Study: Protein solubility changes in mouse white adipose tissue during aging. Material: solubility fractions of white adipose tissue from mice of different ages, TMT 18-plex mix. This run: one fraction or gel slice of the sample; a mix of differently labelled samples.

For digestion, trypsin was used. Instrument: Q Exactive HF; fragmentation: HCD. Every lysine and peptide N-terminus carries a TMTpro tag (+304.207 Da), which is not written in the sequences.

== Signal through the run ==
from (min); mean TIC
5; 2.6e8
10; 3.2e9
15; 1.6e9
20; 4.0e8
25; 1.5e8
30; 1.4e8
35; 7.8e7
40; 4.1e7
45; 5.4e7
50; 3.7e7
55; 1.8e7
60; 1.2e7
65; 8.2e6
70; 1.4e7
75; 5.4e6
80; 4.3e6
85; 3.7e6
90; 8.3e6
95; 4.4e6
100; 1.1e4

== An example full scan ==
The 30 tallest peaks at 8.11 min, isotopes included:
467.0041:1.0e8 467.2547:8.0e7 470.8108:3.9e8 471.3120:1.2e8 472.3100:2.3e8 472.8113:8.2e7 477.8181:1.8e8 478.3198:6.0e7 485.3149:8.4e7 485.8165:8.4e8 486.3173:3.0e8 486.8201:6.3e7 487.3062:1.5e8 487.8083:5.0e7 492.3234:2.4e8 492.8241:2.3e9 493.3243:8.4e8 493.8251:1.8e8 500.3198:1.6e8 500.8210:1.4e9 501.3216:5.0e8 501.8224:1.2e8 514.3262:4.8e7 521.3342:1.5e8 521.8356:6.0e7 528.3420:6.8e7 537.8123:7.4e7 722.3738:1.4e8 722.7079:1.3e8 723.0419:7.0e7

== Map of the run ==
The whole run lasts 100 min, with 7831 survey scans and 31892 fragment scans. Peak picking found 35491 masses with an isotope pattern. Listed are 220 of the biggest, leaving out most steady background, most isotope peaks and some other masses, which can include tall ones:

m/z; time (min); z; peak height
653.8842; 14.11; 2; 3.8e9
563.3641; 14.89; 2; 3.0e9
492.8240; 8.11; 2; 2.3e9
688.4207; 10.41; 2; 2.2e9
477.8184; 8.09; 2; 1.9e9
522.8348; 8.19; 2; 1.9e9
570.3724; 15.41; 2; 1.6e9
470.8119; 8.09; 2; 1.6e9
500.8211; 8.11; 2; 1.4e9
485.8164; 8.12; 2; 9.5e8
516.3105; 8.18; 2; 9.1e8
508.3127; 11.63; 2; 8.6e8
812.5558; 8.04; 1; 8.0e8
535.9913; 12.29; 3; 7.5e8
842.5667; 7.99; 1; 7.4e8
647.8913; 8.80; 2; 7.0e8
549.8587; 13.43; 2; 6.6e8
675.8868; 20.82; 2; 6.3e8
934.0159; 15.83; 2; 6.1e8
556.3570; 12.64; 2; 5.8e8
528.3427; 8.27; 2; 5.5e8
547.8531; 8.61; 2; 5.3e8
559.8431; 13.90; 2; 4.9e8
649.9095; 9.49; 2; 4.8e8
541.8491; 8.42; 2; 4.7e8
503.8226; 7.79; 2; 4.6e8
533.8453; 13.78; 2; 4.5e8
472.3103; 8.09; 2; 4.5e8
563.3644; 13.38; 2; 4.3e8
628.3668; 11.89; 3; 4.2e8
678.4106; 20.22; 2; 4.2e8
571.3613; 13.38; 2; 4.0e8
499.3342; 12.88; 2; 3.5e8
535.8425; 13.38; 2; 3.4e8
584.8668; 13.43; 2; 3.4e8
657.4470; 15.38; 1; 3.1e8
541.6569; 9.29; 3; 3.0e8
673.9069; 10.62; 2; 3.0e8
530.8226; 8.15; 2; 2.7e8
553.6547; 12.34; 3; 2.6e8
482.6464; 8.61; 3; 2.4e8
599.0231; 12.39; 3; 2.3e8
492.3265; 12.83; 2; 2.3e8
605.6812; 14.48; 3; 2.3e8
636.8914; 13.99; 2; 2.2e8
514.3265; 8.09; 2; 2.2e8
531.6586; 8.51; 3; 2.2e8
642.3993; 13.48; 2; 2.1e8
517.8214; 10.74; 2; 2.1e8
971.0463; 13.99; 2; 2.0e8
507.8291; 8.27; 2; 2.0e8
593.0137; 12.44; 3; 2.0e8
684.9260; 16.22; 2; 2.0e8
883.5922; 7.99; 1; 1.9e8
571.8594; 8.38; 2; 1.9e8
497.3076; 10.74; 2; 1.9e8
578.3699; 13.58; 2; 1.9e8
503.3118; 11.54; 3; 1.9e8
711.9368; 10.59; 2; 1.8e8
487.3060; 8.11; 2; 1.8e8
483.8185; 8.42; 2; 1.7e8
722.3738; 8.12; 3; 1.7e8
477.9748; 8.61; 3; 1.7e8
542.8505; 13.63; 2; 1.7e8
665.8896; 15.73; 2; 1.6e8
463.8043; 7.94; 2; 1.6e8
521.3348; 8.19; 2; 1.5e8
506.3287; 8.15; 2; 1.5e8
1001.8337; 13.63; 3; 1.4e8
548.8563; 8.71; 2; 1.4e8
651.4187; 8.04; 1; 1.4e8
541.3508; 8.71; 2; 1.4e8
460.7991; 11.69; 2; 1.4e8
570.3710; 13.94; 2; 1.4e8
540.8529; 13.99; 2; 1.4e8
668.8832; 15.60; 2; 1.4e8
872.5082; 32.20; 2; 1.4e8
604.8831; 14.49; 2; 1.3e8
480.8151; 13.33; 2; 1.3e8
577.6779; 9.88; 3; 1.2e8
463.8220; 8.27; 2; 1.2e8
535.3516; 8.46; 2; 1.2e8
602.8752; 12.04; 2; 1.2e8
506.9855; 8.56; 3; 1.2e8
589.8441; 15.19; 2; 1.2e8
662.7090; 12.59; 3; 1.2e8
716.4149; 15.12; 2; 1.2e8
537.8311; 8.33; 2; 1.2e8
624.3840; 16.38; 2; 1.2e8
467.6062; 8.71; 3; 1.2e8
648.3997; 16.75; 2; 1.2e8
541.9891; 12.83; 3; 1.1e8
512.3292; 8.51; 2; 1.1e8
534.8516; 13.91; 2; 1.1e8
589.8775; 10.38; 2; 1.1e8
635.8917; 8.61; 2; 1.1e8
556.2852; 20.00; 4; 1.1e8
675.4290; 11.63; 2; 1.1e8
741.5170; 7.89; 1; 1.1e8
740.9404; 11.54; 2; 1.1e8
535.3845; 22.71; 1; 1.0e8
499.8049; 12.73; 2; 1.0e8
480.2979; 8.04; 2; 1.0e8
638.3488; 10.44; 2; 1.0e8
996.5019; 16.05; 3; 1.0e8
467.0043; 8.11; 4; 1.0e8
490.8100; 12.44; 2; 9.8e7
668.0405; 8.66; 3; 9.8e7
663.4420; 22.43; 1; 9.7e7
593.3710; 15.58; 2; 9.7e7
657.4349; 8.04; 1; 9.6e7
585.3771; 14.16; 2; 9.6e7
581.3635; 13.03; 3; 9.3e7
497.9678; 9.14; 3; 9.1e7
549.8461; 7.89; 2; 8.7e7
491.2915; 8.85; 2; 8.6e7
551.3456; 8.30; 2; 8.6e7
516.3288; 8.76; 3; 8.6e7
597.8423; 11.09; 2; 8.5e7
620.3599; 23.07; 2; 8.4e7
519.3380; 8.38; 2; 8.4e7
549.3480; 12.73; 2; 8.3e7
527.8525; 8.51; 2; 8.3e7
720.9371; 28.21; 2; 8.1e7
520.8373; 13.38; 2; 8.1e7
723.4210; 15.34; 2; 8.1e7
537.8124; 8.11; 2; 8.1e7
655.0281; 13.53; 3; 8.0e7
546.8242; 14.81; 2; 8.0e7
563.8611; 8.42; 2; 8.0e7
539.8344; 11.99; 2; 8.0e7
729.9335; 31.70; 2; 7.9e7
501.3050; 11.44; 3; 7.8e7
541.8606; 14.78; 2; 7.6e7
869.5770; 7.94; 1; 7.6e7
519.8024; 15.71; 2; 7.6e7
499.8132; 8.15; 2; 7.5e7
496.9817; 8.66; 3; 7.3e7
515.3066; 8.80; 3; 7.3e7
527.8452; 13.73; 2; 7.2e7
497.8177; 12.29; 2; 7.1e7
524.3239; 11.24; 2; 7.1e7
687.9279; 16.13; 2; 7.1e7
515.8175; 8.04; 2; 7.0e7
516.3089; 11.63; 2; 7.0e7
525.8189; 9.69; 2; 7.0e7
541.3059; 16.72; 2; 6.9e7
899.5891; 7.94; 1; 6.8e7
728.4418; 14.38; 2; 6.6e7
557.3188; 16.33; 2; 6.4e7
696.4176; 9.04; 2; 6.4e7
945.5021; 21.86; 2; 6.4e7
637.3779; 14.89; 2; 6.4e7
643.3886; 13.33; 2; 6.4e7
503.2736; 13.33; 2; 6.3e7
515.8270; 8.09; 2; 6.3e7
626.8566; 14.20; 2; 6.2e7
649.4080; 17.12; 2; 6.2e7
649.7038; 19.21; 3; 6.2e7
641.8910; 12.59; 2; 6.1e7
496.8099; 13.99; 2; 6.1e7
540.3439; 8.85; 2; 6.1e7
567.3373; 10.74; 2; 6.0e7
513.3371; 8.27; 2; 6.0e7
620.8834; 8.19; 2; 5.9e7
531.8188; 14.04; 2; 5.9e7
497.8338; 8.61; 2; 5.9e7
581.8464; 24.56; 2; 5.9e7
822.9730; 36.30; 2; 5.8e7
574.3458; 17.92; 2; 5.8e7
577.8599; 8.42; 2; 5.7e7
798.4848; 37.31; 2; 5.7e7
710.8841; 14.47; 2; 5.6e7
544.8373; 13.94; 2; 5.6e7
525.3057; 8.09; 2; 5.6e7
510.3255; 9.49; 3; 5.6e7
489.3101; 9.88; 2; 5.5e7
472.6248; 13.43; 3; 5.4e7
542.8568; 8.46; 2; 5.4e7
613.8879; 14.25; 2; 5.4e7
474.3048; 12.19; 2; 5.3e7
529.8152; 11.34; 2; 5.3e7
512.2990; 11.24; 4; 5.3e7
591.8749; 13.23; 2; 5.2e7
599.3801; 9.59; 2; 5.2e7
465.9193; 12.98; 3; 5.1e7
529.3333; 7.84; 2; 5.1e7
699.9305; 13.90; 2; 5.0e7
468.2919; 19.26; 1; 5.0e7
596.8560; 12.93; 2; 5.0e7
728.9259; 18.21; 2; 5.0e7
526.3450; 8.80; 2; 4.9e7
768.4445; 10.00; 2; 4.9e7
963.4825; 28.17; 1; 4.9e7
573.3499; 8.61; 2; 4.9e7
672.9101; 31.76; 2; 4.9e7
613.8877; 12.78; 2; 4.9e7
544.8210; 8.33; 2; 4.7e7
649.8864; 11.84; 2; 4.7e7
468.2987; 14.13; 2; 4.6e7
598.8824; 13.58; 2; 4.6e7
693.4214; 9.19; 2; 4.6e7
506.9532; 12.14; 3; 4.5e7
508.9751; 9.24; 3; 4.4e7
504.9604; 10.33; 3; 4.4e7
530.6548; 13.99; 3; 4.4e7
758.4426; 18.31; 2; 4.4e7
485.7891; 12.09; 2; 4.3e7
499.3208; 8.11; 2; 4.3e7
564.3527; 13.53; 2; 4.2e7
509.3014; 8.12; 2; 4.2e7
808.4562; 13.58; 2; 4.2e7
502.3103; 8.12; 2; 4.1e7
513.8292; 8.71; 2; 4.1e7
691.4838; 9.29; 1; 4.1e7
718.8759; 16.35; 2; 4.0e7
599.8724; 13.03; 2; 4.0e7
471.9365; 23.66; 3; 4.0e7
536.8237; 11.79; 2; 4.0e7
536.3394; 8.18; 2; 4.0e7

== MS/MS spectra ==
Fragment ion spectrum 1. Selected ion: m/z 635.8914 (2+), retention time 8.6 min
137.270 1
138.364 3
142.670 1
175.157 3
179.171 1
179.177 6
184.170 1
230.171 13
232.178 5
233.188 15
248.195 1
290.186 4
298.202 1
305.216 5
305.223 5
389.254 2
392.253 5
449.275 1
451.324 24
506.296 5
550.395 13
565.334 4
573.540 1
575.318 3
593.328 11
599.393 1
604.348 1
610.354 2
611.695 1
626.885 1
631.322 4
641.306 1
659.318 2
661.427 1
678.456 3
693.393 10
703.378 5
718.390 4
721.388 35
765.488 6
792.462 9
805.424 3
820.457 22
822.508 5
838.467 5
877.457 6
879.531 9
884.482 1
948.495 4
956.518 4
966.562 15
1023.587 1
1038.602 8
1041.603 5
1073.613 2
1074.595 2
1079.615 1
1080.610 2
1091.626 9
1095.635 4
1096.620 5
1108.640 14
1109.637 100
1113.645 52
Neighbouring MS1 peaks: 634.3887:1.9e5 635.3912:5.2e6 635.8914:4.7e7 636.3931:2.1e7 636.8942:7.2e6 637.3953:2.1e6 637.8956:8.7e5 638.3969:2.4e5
Assignment: SGGSQVK
Assignment confidence: near certain
Protein: Semenoclotin (Q62216)
Fragment assignments: 305.216 (cleaved tag), 392.253 (b_1), 449.275 (b_2), 451.324 (y_1), 506.296 (b_3), 550.395 (y_2), 565.334 (a_4), 575.318 (b_4-H2O), 593.328 (b_4), 626.885 (parent-H2O++), 661.427 (y_3-NH3), 678.456 (y_3), 693.393 (a_5), 703.378 (b_5-H2O), 721.388 (b_5), 765.488 (y_4), 792.462 (a_6), 820.457 (b_6), 822.508 (y_5), 879.531 (y_6)

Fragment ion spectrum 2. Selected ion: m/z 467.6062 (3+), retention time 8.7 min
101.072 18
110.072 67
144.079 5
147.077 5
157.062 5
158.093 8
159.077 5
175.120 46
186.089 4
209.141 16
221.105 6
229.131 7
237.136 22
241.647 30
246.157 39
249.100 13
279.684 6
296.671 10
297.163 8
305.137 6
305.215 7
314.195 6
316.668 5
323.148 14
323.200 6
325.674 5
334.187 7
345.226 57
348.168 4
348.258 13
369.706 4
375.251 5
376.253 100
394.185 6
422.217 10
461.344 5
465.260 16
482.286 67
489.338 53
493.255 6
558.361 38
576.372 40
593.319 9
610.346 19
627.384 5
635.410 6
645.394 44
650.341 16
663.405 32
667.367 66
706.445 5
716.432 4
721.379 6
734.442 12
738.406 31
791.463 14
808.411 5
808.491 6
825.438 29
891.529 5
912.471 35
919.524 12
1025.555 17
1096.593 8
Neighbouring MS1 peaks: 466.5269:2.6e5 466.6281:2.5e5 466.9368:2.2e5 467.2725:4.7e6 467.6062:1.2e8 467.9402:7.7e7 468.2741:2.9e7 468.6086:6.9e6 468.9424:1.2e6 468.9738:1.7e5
Assignment: ALSSAGQHVAR
Assignment confidence: near certain
Protein: Basement membrane-specific heparan sulfate proteoglycan core protein (Hspg2, E9PZ16)
Fragment assignments: 101.072 (Imm-Q), 110.072 (Imm-H), 158.093 (y_1-NH3), 159.077 (internal SA), 175.120 (y_1), 186.089 (internal GQ), 209.141 (internal HV-CO), 229.131 (y_2-NH3), 237.136 (internal HV), 241.647 (y_4++), 246.157 (y_2), 297.163 (y_5-NH3++), 305.215 (cleaved tag), 323.148 (internal GQH), 325.674 (y_6-NH3++), 334.187 (y_6++), 345.226 (y_3), 348.258 (a_1), 369.706 (y_7++), 376.253 (b_1), 394.185 (internal AGQH), 422.217 (internal GQHV), 461.344 (a_2), 465.260 (y_4-NH3), 482.286 (y_4), 489.338 (b_2), 558.361 (b_3-H2O), 576.372 (b_3), 593.319 (y_5-NH3), 610.346 (y_5), 635.410 (a_4), 645.394 (b_4-H2O), 650.341 (y_6-NH3), 663.405 (b_4), 667.367 (y_6), 706.445 (a_5), 716.432 (b_5-H2O), 721.379 (y_7-NH3), 734.442 (b_5), 738.406 (y_7), 791.463 (b_6), 808.411 (y_8-NH3), 825.438 (y_8), 891.529 (a_7), 912.471 (y_9), 919.524 (b_7), 1025.555 (y_10)

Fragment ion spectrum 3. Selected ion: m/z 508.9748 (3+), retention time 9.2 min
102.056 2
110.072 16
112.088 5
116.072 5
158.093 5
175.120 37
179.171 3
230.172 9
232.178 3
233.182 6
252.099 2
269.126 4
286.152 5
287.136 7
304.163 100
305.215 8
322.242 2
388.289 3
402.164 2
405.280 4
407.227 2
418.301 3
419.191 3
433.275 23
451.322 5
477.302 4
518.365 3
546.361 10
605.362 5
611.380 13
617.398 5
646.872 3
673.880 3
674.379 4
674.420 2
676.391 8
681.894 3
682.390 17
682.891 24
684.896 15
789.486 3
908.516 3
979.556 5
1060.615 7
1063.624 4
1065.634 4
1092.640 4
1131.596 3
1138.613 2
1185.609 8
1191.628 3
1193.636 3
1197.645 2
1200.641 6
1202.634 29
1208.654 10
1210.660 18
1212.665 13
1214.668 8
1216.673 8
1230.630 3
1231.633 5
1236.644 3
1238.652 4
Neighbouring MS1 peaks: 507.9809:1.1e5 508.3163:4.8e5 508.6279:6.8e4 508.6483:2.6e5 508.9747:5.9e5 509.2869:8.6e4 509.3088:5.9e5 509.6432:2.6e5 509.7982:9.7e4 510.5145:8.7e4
Assignment: QIAGKDER
Assignment confidence: near certain
Protein: Collagen alpha-5(VI) chain (Col6a5, A6H584)
Fragment assignments: 102.056 (Imm-E), 112.088 (Imm-R-NH3), 158.093 (y_1-NH3), 175.120 (y_1), 286.152 (y_2-H2O), 287.136 (y_2-NH3), 304.163 (y_2), 305.215 (cleaved tag), 402.164 (y_3-NH3), 405.280 (a_1), 419.191 (y_3), 433.275 (b_1), 518.365 (a_2), 546.361 (b_2), 605.362 (internal GKD), 611.380 (b_6++), 617.398 (b_3), 674.420 (b_4), 908.516 (y_5), 979.556 (y_6), 1092.640 (y_7)

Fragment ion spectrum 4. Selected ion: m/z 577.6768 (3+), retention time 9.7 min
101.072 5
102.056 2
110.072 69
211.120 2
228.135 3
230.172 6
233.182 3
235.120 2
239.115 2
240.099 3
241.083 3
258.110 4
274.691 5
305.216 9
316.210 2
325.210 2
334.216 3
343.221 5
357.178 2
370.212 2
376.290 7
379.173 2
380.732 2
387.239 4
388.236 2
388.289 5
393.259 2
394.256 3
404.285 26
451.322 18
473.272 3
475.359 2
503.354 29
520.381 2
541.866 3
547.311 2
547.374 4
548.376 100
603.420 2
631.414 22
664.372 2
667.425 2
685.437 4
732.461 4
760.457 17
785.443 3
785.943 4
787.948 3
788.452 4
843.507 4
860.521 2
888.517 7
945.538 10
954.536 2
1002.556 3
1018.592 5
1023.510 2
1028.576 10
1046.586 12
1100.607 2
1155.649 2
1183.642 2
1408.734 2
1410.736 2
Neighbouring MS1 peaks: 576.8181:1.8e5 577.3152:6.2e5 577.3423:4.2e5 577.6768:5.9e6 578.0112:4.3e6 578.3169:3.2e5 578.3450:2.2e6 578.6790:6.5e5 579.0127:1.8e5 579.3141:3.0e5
Assignment: VVQEQGTHPK
Assignment confidence: near certain
Protein: Myosin-9 (Myh9, Q8VDD5)
Fragment assignments: 101.072 (Imm-Q), 102.056 (Imm-E), 110.072 (Imm-H), 211.120 (internal TH-CO), 228.135 (internal VQ), 235.120 (internal HP), 239.115 (internal TH), 240.099 (internal QE-H2O), 258.110 (internal QE), 274.691 (y_2++), 305.216 (cleaved tag), 343.221 (y_3++), 357.178 (internal VQE), 376.290 (a_1), 404.285 (b_1), 451.322 (y_1), 475.359 (a_2), 503.354 (b_2), 548.376 (y_2), 603.420 (a_3), 631.414 (b_3), 664.372 (y_9++), 667.425 (y_3-H2O), 685.437 (y_3), 732.461 (a_4), 760.457 (b_4), 843.507 (y_5), 860.521 (a_5), 888.517 (b_5), 945.538 (b_6), 954.536 (y_6-NH3), 1018.592 (a_7), 1028.576 (b_7-H2O), 1046.586 (b_7), 1100.607 (y_7), 1155.649 (a_8), 1183.642 (b_8)

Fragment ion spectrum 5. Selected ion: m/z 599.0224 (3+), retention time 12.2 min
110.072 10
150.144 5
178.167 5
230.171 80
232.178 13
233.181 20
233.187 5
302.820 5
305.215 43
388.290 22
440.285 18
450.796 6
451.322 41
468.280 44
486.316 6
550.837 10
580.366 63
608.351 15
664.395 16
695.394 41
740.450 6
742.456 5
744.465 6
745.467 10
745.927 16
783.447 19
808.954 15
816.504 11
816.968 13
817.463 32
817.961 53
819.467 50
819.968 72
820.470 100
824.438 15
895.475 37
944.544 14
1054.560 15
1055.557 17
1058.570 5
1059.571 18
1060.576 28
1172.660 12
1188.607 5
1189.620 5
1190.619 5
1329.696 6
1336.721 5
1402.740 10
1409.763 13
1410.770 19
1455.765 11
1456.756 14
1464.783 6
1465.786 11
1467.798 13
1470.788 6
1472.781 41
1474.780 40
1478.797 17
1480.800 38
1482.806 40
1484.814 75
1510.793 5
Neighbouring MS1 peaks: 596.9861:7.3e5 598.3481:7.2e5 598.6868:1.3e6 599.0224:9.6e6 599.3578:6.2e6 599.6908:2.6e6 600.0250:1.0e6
Assignment: YKAEDEK
Assignment confidence: near certain
Protein: Heat shock cognate 71 kDa protein (Hspa8, P63017)
Fragment assignments: 305.215 (cleaved tag), 440.285 (a_1), 450.796 (b_2++), 451.322 (y_1), 468.280 (b_1), 486.316 (b_3++), 550.837 (b_4++), 580.366 (y_2), 608.351 (b_5++), 664.395 (y_6++), 695.394 (y_3), 824.438 (y_4), 895.475 (y_5)

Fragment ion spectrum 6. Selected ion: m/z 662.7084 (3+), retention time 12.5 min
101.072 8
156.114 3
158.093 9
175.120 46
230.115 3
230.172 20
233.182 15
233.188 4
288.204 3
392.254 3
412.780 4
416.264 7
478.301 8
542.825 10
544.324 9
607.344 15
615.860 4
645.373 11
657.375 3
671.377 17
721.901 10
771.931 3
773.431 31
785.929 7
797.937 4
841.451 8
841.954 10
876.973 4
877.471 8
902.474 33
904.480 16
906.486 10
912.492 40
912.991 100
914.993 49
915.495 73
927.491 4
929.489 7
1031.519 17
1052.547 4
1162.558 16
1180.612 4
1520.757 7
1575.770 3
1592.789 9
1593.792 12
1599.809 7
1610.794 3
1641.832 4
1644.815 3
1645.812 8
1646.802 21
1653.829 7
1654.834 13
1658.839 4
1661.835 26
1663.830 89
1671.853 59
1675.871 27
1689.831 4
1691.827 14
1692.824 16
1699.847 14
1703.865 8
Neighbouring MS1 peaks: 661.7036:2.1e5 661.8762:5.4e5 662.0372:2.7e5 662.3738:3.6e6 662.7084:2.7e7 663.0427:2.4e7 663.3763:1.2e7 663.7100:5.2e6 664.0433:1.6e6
Assignment: SKMEEQTQQIR
Assignment confidence: near certain
Protein: Apolipoprotein E (Apoe, P08226)
Fragment assignments: 101.072 (Imm-Q), 158.093 (y_1-NH3), 175.120 (y_1), 288.204 (y_2), 412.780 (b_2++), 416.264 (y_3), 478.301 (b_3++), 542.825 (b_4++), 544.324 (y_4), 607.344 (b_5++), 645.373 (y_5), 671.377 (b_6++), 721.901 (b_7++), 773.431 (y_6), 785.929 (b_8++), 797.937 (y_10++), 841.451 (b_9-NH3++), 841.954 (b_9-NH3++ 13C), 902.474 (y_7), 1031.519 (y_8), 1162.558 (y_9)

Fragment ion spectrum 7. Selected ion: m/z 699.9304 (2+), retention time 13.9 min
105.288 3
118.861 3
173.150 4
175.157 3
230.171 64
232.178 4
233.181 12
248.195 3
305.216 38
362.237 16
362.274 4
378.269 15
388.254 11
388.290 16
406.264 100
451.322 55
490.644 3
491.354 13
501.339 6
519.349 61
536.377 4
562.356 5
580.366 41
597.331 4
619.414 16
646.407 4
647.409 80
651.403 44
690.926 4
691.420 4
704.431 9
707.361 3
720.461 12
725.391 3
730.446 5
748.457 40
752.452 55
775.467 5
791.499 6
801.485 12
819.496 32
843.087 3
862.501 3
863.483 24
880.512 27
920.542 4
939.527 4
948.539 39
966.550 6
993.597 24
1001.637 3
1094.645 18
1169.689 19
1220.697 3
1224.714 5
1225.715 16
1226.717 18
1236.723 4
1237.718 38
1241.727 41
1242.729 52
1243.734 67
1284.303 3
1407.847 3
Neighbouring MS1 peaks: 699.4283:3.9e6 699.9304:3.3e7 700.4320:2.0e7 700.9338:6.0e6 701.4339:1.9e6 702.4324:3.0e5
Assignment: TIQTAEK
Assignment confidence: near certain
Protein: ATP-binding cassette sub-family D member 2 (Abcd2, Q61285)
Fragment assignments: 305.216 (cleaved tag), 378.269 (a_1), 406.264 (b_1), 451.322 (y_1), 491.354 (a_2), 501.339 (b_2-H2O), 519.349 (b_2), 562.356 (y_2-H2O), 580.366 (y_2), 619.414 (a_3), 647.409 (b_3), 651.403 (y_3), 690.926 (parent-H2O++), 691.420 (parent-NH3++), 720.461 (a_4), 730.446 (b_4-H2O), 748.457 (b_4), 752.452 (y_4), 791.499 (a_5), 801.485 (b_5-H2O), 819.496 (b_5), 862.501 (y_5-H2O), 863.483 (y_5-NH3), 880.512 (y_5), 920.542 (a_6), 948.539 (b_6), 993.597 (y_6)

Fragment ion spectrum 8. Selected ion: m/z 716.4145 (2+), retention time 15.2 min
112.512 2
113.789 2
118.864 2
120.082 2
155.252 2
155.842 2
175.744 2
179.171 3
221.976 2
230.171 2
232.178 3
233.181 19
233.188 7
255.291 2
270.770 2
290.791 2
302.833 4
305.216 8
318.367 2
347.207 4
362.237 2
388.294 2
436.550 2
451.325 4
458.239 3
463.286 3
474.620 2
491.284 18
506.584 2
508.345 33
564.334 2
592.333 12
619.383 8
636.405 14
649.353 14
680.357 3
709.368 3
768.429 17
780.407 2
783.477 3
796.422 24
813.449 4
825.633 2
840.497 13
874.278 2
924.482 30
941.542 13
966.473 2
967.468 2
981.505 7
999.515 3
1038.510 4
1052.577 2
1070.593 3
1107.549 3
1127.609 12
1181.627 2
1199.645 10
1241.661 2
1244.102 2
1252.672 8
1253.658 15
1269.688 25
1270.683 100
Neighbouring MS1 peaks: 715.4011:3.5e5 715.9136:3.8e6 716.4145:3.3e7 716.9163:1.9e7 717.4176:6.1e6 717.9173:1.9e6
Assignment: GETGFQGK
Assignment confidence: near certain
Protein: Collagen alpha-1(V) chain (Col5a1, O88207) (or a close relative)
Fragment assignments: 120.082 (Imm-F), 305.216 (cleaved tag), 362.237 (b_1), 451.325 (y_1), 463.286 (a_2), 491.284 (b_2), 508.345 (y_2), 564.334 (a_3), 592.333 (b_3), 619.383 (y_3-NH3), 636.405 (y_3), 649.353 (b_4), 768.429 (a_5), 783.477 (y_4), 796.422 (b_5), 840.497 (y_5), 924.482 (b_6), 941.542 (y_6), 981.505 (b_7), 1052.577 (y_7-H2O), 1070.593 (y_7)

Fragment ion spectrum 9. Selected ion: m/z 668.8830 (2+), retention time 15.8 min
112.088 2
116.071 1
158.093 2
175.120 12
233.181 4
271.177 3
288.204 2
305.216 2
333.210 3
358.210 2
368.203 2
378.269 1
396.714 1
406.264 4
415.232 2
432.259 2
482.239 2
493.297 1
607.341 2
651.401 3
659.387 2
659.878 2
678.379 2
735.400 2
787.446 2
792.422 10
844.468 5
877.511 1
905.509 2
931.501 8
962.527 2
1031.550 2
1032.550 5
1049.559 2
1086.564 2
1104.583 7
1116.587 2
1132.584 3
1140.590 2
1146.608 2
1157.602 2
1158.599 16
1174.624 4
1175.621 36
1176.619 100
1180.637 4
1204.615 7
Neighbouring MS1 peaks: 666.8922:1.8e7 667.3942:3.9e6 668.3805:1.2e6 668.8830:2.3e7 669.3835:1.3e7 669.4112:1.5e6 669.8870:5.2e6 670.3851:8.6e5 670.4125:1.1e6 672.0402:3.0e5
Assignment: TSGGAGGLGSLR
Assignment confidence: near certain
Protein: Desmin (Des, P31001)
Fragment assignments: 112.088 (Imm-R-NH3), 158.093 (y_1-NH3), 175.120 (y_1), 271.177 (y_2-NH3), 288.204 (y_2), 305.216 (cleaved tag), 358.210 (y_3-NH3), 378.269 (a_1), 406.264 (b_1), 415.232 (y_4-NH3), 432.259 (y_4), 493.297 (b_2), 607.341 (b_4), 659.387 (y_7), 659.878 (parent-H2O++), 678.379 (b_5), 735.400 (b_6), 787.446 (y_9), 792.422 (b_7), 844.468 (y_10), 877.511 (a_8), 905.509 (b_8), 931.501 (y_11), 962.527 (b_9), 1031.550 (b_10-H2O), 1049.559 (b_10)

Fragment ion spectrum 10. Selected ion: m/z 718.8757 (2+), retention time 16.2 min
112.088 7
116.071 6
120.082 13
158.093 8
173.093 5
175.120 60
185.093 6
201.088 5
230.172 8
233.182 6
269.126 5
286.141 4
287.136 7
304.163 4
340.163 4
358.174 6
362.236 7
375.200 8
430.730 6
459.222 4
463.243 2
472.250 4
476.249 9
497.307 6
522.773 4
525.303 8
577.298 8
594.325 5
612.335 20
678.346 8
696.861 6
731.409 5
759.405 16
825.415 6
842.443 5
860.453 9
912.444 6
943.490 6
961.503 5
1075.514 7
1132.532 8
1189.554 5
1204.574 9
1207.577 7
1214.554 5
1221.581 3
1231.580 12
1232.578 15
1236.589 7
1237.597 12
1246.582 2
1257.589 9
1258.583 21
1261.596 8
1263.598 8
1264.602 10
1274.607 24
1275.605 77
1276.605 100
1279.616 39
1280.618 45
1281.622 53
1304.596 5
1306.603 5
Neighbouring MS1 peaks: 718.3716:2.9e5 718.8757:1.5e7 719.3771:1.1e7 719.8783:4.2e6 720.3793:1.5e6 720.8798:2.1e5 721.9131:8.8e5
Assignment: GYSFTTTAER
Assignment confidence: near certain
Protein: Actin, cytoplasmic 2 (Actg1, P63260) (or a close relative)
Fragment assignments: 112.088 (Imm-R-NH3), 120.082 (Imm-F), 158.093 (y_1-NH3), 175.120 (y_1), 287.136 (y_2-NH3), 304.163 (y_2), 358.174 (y_3-NH3), 362.236 (b_1), 375.200 (y_3), 459.222 (y_4-NH3), 476.249 (y_4), 497.307 (a_2), 525.303 (b_2), 577.298 (y_5), 594.325 (b_3-H2O), 612.335 (b_3), 678.346 (y_6), 731.409 (a_4), 759.405 (b_4), 825.415 (y_7), 842.443 (b_5-H2O), 860.453 (b_5), 912.444 (y_8), 943.490 (b_6-H2O), 961.503 (b_6), 1075.514 (y_9)

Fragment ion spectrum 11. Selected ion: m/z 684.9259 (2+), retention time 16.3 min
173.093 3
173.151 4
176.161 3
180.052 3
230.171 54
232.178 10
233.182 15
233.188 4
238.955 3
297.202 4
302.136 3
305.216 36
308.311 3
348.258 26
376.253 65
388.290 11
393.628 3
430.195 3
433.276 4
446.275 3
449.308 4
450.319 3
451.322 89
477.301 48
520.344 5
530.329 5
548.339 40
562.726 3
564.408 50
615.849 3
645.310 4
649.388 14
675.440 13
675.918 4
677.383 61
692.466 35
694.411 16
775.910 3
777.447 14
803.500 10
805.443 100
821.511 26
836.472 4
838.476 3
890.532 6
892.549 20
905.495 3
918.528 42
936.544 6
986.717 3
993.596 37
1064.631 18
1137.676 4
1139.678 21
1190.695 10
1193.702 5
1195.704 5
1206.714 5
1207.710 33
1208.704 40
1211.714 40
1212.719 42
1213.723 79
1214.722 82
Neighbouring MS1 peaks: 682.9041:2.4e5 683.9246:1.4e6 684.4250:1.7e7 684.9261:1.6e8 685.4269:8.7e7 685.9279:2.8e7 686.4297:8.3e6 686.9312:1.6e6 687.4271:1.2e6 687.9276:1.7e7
Assignment: ATAEQLK
Assignment confidence: near certain
Protein: Albumin (Alb, P07724)
Fragment assignments: 173.093 (internal TA), 302.136 (internal TAE), 305.216 (cleaved tag), 348.258 (a_1), 376.253 (b_1), 430.195 (internal TAEQ), 449.308 (a_2), 451.322 (y_1), 477.301 (b_2), 520.344 (a_3), 530.329 (b_3-H2O), 548.339 (b_3), 564.408 (y_2), 649.388 (a_4), 675.440 (y_3-NH3), 675.918 (parent-H2O++), 677.383 (b_4), 692.466 (y_3), 777.447 (a_5), 803.500 (y_4-H2O), 805.443 (b_5), 821.511 (y_4), 890.532 (a_6), 892.549 (y_5), 918.528 (b_6), 993.596 (y_6)

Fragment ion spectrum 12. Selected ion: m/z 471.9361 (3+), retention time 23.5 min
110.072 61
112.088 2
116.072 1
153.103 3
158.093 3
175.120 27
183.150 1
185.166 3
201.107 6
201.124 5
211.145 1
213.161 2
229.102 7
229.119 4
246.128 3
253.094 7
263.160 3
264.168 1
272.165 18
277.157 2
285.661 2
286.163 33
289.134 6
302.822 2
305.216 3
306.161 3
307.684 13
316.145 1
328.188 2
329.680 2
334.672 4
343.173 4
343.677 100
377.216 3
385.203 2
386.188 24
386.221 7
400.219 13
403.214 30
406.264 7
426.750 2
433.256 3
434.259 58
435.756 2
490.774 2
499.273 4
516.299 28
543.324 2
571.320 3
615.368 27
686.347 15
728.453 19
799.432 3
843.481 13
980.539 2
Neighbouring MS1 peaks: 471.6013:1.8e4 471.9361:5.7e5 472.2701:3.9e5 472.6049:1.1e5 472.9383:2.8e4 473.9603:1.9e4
Assignment: EHDLVLPMR
Assignment confidence: near certain
Protein: Fatty acid synthase (Fasn, P19096)
Fragment assignments: 110.072 (Imm-H), 112.088 (Imm-R-NH3), 158.093 (y_1-NH3), 175.120 (y_1), 183.150 (internal LP-CO), 185.166 (internal LV-CO), 201.107 (internal PM-CO), 201.124 (internal DL-CO), 211.145 (internal LP), 213.161 (internal LV), 229.102 (internal PM), 229.119 (internal DL), 253.094 (internal HD), 277.157 (b_2-H2O++), 286.163 (b_2++), 289.134 (y_2-NH3), 305.216 (cleaved tag), 306.161 (y_2), 328.188 (internal DLV), 334.672 (b_3-H2O++), 343.677 (b_3++), 385.203 (y_3-H2O), 386.188 (y_3-NH3), 400.219 (b_4++), 403.214 (y_3), 406.264 (a_1), 434.259 (b_1), 490.774 (y_8++), 499.273 (y_4-NH3), 516.299 (y_4), 543.324 (a_2), 571.320 (b_2), 615.368 (y_5), 686.347 (b_3), 728.453 (y_6), 799.432 (b_4), 843.481 (y_7), 980.539 (y_8)

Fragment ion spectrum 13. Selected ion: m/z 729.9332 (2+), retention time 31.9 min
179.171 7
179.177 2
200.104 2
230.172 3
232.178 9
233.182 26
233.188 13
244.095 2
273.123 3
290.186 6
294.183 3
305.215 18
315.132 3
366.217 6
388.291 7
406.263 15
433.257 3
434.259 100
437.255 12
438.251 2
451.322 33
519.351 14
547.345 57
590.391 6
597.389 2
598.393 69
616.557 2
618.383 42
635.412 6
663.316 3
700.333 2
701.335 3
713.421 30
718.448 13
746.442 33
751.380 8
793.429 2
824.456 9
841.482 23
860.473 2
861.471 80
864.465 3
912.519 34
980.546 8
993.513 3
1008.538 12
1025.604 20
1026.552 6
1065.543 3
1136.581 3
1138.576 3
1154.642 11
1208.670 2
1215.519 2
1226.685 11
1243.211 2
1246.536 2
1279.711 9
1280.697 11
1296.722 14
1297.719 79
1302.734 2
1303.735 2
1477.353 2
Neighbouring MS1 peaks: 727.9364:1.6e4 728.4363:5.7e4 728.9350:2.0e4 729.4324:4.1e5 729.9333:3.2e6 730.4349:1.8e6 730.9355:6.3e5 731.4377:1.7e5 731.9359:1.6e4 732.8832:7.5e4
Assignment: EIAQDFK
Assignment confidence: near certain
Protein: Histone H3.3 (H3-3a, P84244) (or a close relative)
Fragment assignments: 200.104 (internal AQ), 244.095 (internal QD), 305.215 (cleaved tag), 315.132 (internal AQD), 406.263 (a_1), 434.259 (b_1), 451.322 (y_1), 519.351 (a_2), 547.345 (b_2), 590.391 (a_3), 598.393 (y_2), 618.383 (b_3), 713.421 (y_3), 718.448 (a_4), 746.442 (b_4), 824.456 (y_4-NH3), 841.482 (y_4), 861.471 (b_5), 912.519 (y_5), 980.546 (a_6), 1008.538 (b_6), 1025.604 (y_6)

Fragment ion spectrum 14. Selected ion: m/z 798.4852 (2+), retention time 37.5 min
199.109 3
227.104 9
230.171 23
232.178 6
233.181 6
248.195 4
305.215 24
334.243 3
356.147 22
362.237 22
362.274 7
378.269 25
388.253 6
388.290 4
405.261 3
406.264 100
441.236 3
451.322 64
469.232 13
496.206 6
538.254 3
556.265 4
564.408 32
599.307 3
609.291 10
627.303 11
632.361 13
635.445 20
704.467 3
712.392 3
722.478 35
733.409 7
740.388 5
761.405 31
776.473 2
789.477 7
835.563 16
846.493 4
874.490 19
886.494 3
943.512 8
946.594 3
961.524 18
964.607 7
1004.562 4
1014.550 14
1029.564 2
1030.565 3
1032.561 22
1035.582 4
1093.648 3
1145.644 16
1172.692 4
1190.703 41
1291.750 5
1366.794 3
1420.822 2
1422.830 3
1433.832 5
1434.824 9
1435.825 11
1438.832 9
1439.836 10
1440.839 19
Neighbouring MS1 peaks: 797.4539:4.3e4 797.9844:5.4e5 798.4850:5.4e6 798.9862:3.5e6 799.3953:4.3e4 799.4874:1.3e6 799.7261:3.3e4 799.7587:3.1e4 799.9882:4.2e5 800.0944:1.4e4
Assignment: TPEELSAIK
Assignment confidence: near certain
Protein: Annexin A5 (Anxa5, P48036)
Fragment assignments: 199.109 (internal PE-CO), 227.104 (internal PE), 305.215 (cleaved tag), 356.147 (internal PEE), 378.269 (a_1), 406.264 (b_1), 451.322 (y_1), 469.232 (internal PEEL), 556.265 (internal PEELS), 564.408 (y_2), 627.303 (internal PEELSA), 632.361 (b_3), 635.445 (y_3), 704.467 (y_4-H2O), 722.478 (y_4), 733.409 (a_4), 761.405 (b_4), 789.477 (parent-H2O++), 835.563 (y_5), 846.493 (a_5), 874.490 (b_5), 943.512 (b_6-H2O), 946.594 (y_6-H2O), 961.524 (b_6), 964.607 (y_6), 1004.562 (a_7), 1014.550 (b_7-H2O), 1032.561 (b_7), 1093.648 (y_7), 1145.644 (b_8), 1172.692 (y_8-H2O), 1190.703 (y_8)

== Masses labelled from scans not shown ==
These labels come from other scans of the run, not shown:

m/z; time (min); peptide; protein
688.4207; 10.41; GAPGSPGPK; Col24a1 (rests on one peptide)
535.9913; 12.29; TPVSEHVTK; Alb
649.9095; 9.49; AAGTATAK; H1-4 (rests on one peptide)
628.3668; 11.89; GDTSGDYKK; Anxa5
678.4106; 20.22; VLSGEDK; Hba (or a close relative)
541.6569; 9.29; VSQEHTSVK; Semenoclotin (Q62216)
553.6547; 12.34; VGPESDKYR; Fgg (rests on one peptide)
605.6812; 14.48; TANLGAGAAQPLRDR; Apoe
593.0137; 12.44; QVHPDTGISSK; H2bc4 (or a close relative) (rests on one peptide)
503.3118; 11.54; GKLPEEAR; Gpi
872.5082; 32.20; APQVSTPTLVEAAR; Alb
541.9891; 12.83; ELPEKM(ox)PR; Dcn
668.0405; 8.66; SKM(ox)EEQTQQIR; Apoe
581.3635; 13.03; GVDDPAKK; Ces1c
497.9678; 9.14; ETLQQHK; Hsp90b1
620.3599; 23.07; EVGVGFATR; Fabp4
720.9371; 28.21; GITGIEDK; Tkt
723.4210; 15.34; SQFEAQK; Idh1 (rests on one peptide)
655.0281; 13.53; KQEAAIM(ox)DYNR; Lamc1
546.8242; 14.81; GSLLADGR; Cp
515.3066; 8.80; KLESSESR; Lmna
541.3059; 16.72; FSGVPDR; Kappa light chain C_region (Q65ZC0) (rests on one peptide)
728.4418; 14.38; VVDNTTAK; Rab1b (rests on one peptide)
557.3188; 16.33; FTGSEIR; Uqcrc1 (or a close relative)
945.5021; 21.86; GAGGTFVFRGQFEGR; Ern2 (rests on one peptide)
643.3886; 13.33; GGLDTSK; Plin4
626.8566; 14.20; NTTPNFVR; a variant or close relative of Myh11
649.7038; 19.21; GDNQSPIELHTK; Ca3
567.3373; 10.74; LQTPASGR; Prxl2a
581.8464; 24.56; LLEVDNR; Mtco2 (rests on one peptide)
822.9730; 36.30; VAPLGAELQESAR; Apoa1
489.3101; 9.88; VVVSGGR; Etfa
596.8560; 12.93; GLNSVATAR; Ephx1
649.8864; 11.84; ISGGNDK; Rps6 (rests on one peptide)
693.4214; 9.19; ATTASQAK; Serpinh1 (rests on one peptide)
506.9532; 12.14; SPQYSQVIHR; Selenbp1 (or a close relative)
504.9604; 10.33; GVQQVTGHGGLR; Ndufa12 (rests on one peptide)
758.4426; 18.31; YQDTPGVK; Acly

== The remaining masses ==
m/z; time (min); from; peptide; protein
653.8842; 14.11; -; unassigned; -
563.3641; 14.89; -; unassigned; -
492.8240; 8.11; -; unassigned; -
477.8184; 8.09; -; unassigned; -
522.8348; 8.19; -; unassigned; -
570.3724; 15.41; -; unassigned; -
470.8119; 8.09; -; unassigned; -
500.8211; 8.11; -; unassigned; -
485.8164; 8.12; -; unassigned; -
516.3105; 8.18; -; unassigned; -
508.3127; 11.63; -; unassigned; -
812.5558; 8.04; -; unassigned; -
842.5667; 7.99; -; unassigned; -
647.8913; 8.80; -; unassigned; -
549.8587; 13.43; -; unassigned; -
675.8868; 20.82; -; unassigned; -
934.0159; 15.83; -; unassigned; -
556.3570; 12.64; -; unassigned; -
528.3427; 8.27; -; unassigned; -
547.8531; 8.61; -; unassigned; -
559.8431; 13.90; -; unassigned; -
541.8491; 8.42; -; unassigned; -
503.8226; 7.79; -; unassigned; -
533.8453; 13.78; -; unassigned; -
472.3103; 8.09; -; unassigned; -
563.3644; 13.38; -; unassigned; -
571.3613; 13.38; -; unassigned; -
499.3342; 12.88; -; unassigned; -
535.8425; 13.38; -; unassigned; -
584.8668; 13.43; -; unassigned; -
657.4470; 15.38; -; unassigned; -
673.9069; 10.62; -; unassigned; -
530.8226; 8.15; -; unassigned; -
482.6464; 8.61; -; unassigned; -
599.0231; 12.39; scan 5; YKAEDEK; Hspa8
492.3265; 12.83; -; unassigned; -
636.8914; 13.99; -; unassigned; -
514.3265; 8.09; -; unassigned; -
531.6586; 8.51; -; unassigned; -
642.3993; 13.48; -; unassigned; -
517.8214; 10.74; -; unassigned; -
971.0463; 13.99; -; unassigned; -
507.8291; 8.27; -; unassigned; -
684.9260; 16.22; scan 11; ATAEQLK; Alb
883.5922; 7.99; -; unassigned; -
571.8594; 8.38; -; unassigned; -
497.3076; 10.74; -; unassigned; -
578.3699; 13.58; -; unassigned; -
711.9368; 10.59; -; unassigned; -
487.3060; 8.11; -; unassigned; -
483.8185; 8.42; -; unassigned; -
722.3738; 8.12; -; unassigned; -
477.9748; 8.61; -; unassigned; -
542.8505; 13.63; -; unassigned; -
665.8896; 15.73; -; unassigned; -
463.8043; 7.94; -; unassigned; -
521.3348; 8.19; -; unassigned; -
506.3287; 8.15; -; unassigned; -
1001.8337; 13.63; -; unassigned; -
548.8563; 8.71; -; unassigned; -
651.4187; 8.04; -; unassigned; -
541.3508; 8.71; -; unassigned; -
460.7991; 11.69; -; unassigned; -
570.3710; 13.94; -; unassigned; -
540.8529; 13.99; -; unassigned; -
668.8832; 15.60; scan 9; TSGGAGGLGSLR; Des
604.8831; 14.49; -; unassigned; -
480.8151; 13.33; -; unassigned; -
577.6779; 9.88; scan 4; VVQEQGTHPK; Myh9
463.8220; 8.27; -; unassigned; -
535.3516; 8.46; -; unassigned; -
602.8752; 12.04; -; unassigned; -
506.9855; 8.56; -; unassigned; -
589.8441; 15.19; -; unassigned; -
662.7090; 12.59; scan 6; SKMEEQTQQIR; Apoe
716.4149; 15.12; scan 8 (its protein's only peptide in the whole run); GETGFQGK; Col5a1 (or a close relative) (rests on one peptide)
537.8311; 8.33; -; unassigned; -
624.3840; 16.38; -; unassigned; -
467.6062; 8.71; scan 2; ALSSAGQHVAR; Hspg2
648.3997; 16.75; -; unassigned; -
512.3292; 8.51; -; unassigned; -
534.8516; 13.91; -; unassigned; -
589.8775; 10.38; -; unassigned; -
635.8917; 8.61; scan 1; SGGSQVK; Semenoclotin (Q62216)
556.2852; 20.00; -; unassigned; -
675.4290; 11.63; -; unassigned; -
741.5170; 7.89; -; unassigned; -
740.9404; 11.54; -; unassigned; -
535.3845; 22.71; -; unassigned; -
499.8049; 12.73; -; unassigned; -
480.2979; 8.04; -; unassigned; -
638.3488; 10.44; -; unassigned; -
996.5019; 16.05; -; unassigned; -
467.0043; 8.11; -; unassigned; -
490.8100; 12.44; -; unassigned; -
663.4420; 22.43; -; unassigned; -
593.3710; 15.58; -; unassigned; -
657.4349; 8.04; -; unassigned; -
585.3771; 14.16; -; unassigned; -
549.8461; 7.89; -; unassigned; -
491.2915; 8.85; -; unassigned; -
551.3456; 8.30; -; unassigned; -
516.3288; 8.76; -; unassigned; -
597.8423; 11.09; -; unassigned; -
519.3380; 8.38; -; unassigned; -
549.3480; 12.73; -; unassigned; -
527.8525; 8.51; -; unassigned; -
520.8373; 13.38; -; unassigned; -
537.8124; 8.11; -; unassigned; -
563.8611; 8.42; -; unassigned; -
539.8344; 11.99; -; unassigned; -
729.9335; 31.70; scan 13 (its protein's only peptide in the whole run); EIAQDFK; H3-3a (or a close relative) (rests on one peptide)
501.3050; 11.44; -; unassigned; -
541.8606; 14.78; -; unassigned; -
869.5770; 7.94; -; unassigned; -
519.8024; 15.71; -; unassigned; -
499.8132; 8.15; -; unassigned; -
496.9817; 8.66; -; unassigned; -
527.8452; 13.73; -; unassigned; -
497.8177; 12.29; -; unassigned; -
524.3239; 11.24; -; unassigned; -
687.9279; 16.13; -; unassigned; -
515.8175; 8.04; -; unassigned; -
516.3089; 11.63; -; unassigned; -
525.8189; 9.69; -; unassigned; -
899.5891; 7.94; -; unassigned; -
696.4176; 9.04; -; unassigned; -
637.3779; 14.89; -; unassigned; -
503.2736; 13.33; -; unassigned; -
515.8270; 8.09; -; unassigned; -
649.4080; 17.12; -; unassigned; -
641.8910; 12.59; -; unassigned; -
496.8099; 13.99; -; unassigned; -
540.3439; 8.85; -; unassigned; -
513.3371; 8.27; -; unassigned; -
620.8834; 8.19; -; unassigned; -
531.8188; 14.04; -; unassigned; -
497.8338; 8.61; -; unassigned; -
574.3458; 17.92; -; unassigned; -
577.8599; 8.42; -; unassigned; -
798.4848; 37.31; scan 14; TPEELSAIK; Anxa5
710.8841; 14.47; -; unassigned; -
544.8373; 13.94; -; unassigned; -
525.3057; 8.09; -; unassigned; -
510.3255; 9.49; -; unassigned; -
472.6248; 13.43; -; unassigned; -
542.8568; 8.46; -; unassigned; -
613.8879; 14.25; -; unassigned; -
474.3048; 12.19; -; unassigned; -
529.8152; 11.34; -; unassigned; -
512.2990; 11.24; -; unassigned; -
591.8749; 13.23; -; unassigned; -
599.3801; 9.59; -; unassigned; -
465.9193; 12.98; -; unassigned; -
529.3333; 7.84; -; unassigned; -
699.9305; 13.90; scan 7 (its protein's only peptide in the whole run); TIQTAEK; Abcd2 (rests on one peptide)
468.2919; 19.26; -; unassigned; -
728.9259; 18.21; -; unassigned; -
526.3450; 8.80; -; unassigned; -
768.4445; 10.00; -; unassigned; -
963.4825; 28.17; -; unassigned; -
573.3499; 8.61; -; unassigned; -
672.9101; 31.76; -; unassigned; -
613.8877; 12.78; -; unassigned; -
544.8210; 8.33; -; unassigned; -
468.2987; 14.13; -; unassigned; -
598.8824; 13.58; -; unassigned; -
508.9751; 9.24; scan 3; QIAGKDER; Col6a5
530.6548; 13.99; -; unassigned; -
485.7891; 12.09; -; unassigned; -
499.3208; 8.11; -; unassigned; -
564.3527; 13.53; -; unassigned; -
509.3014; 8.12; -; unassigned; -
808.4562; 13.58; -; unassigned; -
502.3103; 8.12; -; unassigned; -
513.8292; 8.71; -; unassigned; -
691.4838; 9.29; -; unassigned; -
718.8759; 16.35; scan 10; GYSFTTTAER; Actg1 (or a close relative)
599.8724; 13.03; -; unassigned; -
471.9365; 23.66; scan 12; EHDLVLPMR; Fasn
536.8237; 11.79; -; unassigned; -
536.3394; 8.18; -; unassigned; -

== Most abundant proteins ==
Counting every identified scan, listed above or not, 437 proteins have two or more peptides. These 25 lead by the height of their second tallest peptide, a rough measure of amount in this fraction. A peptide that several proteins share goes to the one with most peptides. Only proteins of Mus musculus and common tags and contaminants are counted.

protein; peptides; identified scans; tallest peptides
Albumin (Alb, P07724); 8; 34; 7.5e8 2.0e8 1.4e8
Apolipoprotein E (Apoe, P08226); 2; 15; 2.3e8 1.2e8
Semenoclotin (Q62216); 4; 48; 3.0e8 1.1e8 1.3e7
Annexin A5 (Anxa5, P48036); 3; 13; 4.2e8 5.7e7 7.4e6
Prelamin-A/C (Lmna, P48678); 7; 24; 7.3e7 3.7e7 1.2e7
ATP-citrate synthase (Acly, Q91V92); 6; 14; 4.4e7 3.7e7 2.9e7
Ceruloplasmin (Cp, Q61147); 8; 15; 8.0e7 3.5e7 2.7e7
Septin-7 (Septin7, O55131); 4; 12; 4.3e7 3.4e7 6.7e6
Myosin-11 (Myh11, O08638); 10; 27; 6.2e7 3.3e7 8.6e6
Fatty acid-binding protein, adipocyte (Fabp4, P04117); 3; 21; 8.4e7 3.3e7 0
Basement membrane-specific heparan sulfate proteoglycan core protein (Hspg2, E9PZ16); 4; 11; 1.2e8 3.3e7 2.1e6
Heat shock cognate 71 kDa protein (Hspa8, P63017); 3; 11; 2.3e8 3.2e7 3.0e5
Myosin-9 (Myh9, Q8VDD5); 14; 41; 1.2e8 3.0e7 2.3e7
Fatty acid synthase (Fasn, P19096); 8; 44; 4.0e7 2.9e7 2.8e7
Tropomyosin beta chain (Tpm2, P58774); 4; 12; 1.2e8 2.6e7 1.9e7
Vimentin (Vim, P20152); 9; 34; 9.1e7 2.1e7 1.9e7
Apolipoprotein A-I (Apoa1, Q00623); 4; 13; 5.8e7 2.0e7 5.0e6
Collagen alpha-3(VI) chain (Col6a3, E9PWQ3); 8; 16; 3.9e7 1.8e7 3.8e6
Glucose-6-phosphate isomerase (Gpi, P06745); 3; 6; 1.9e8 1.6e7 0
Methanethiol oxidase (Selenbp1, P17563); 3; 10; 4.5e7 1.5e7 1.2e6
Collagen alpha-5(VI) chain (Col6a5, A6H584); 7; 13; 4.4e7 1.4e7 1.1e7
Large ribosomal subunit protein eL24 (Rpl24, Q8BP67); 3; 4; 3.4e7 1.4e7 2.1e6
Actin, cytoplasmic 2 (Actg1, P63260) (or a close relative); 2; 19; 4.0e7 1.3e7
Electron transfer flavoprotein subunit beta (Etfb, Q9DCW4); 3; 14; 3.5e7 1.2e7 1.3e6
Laminin subunit beta-2 (Lamb2, Q61292); 4; 10; 1.4e7 1.2e7 9.5e6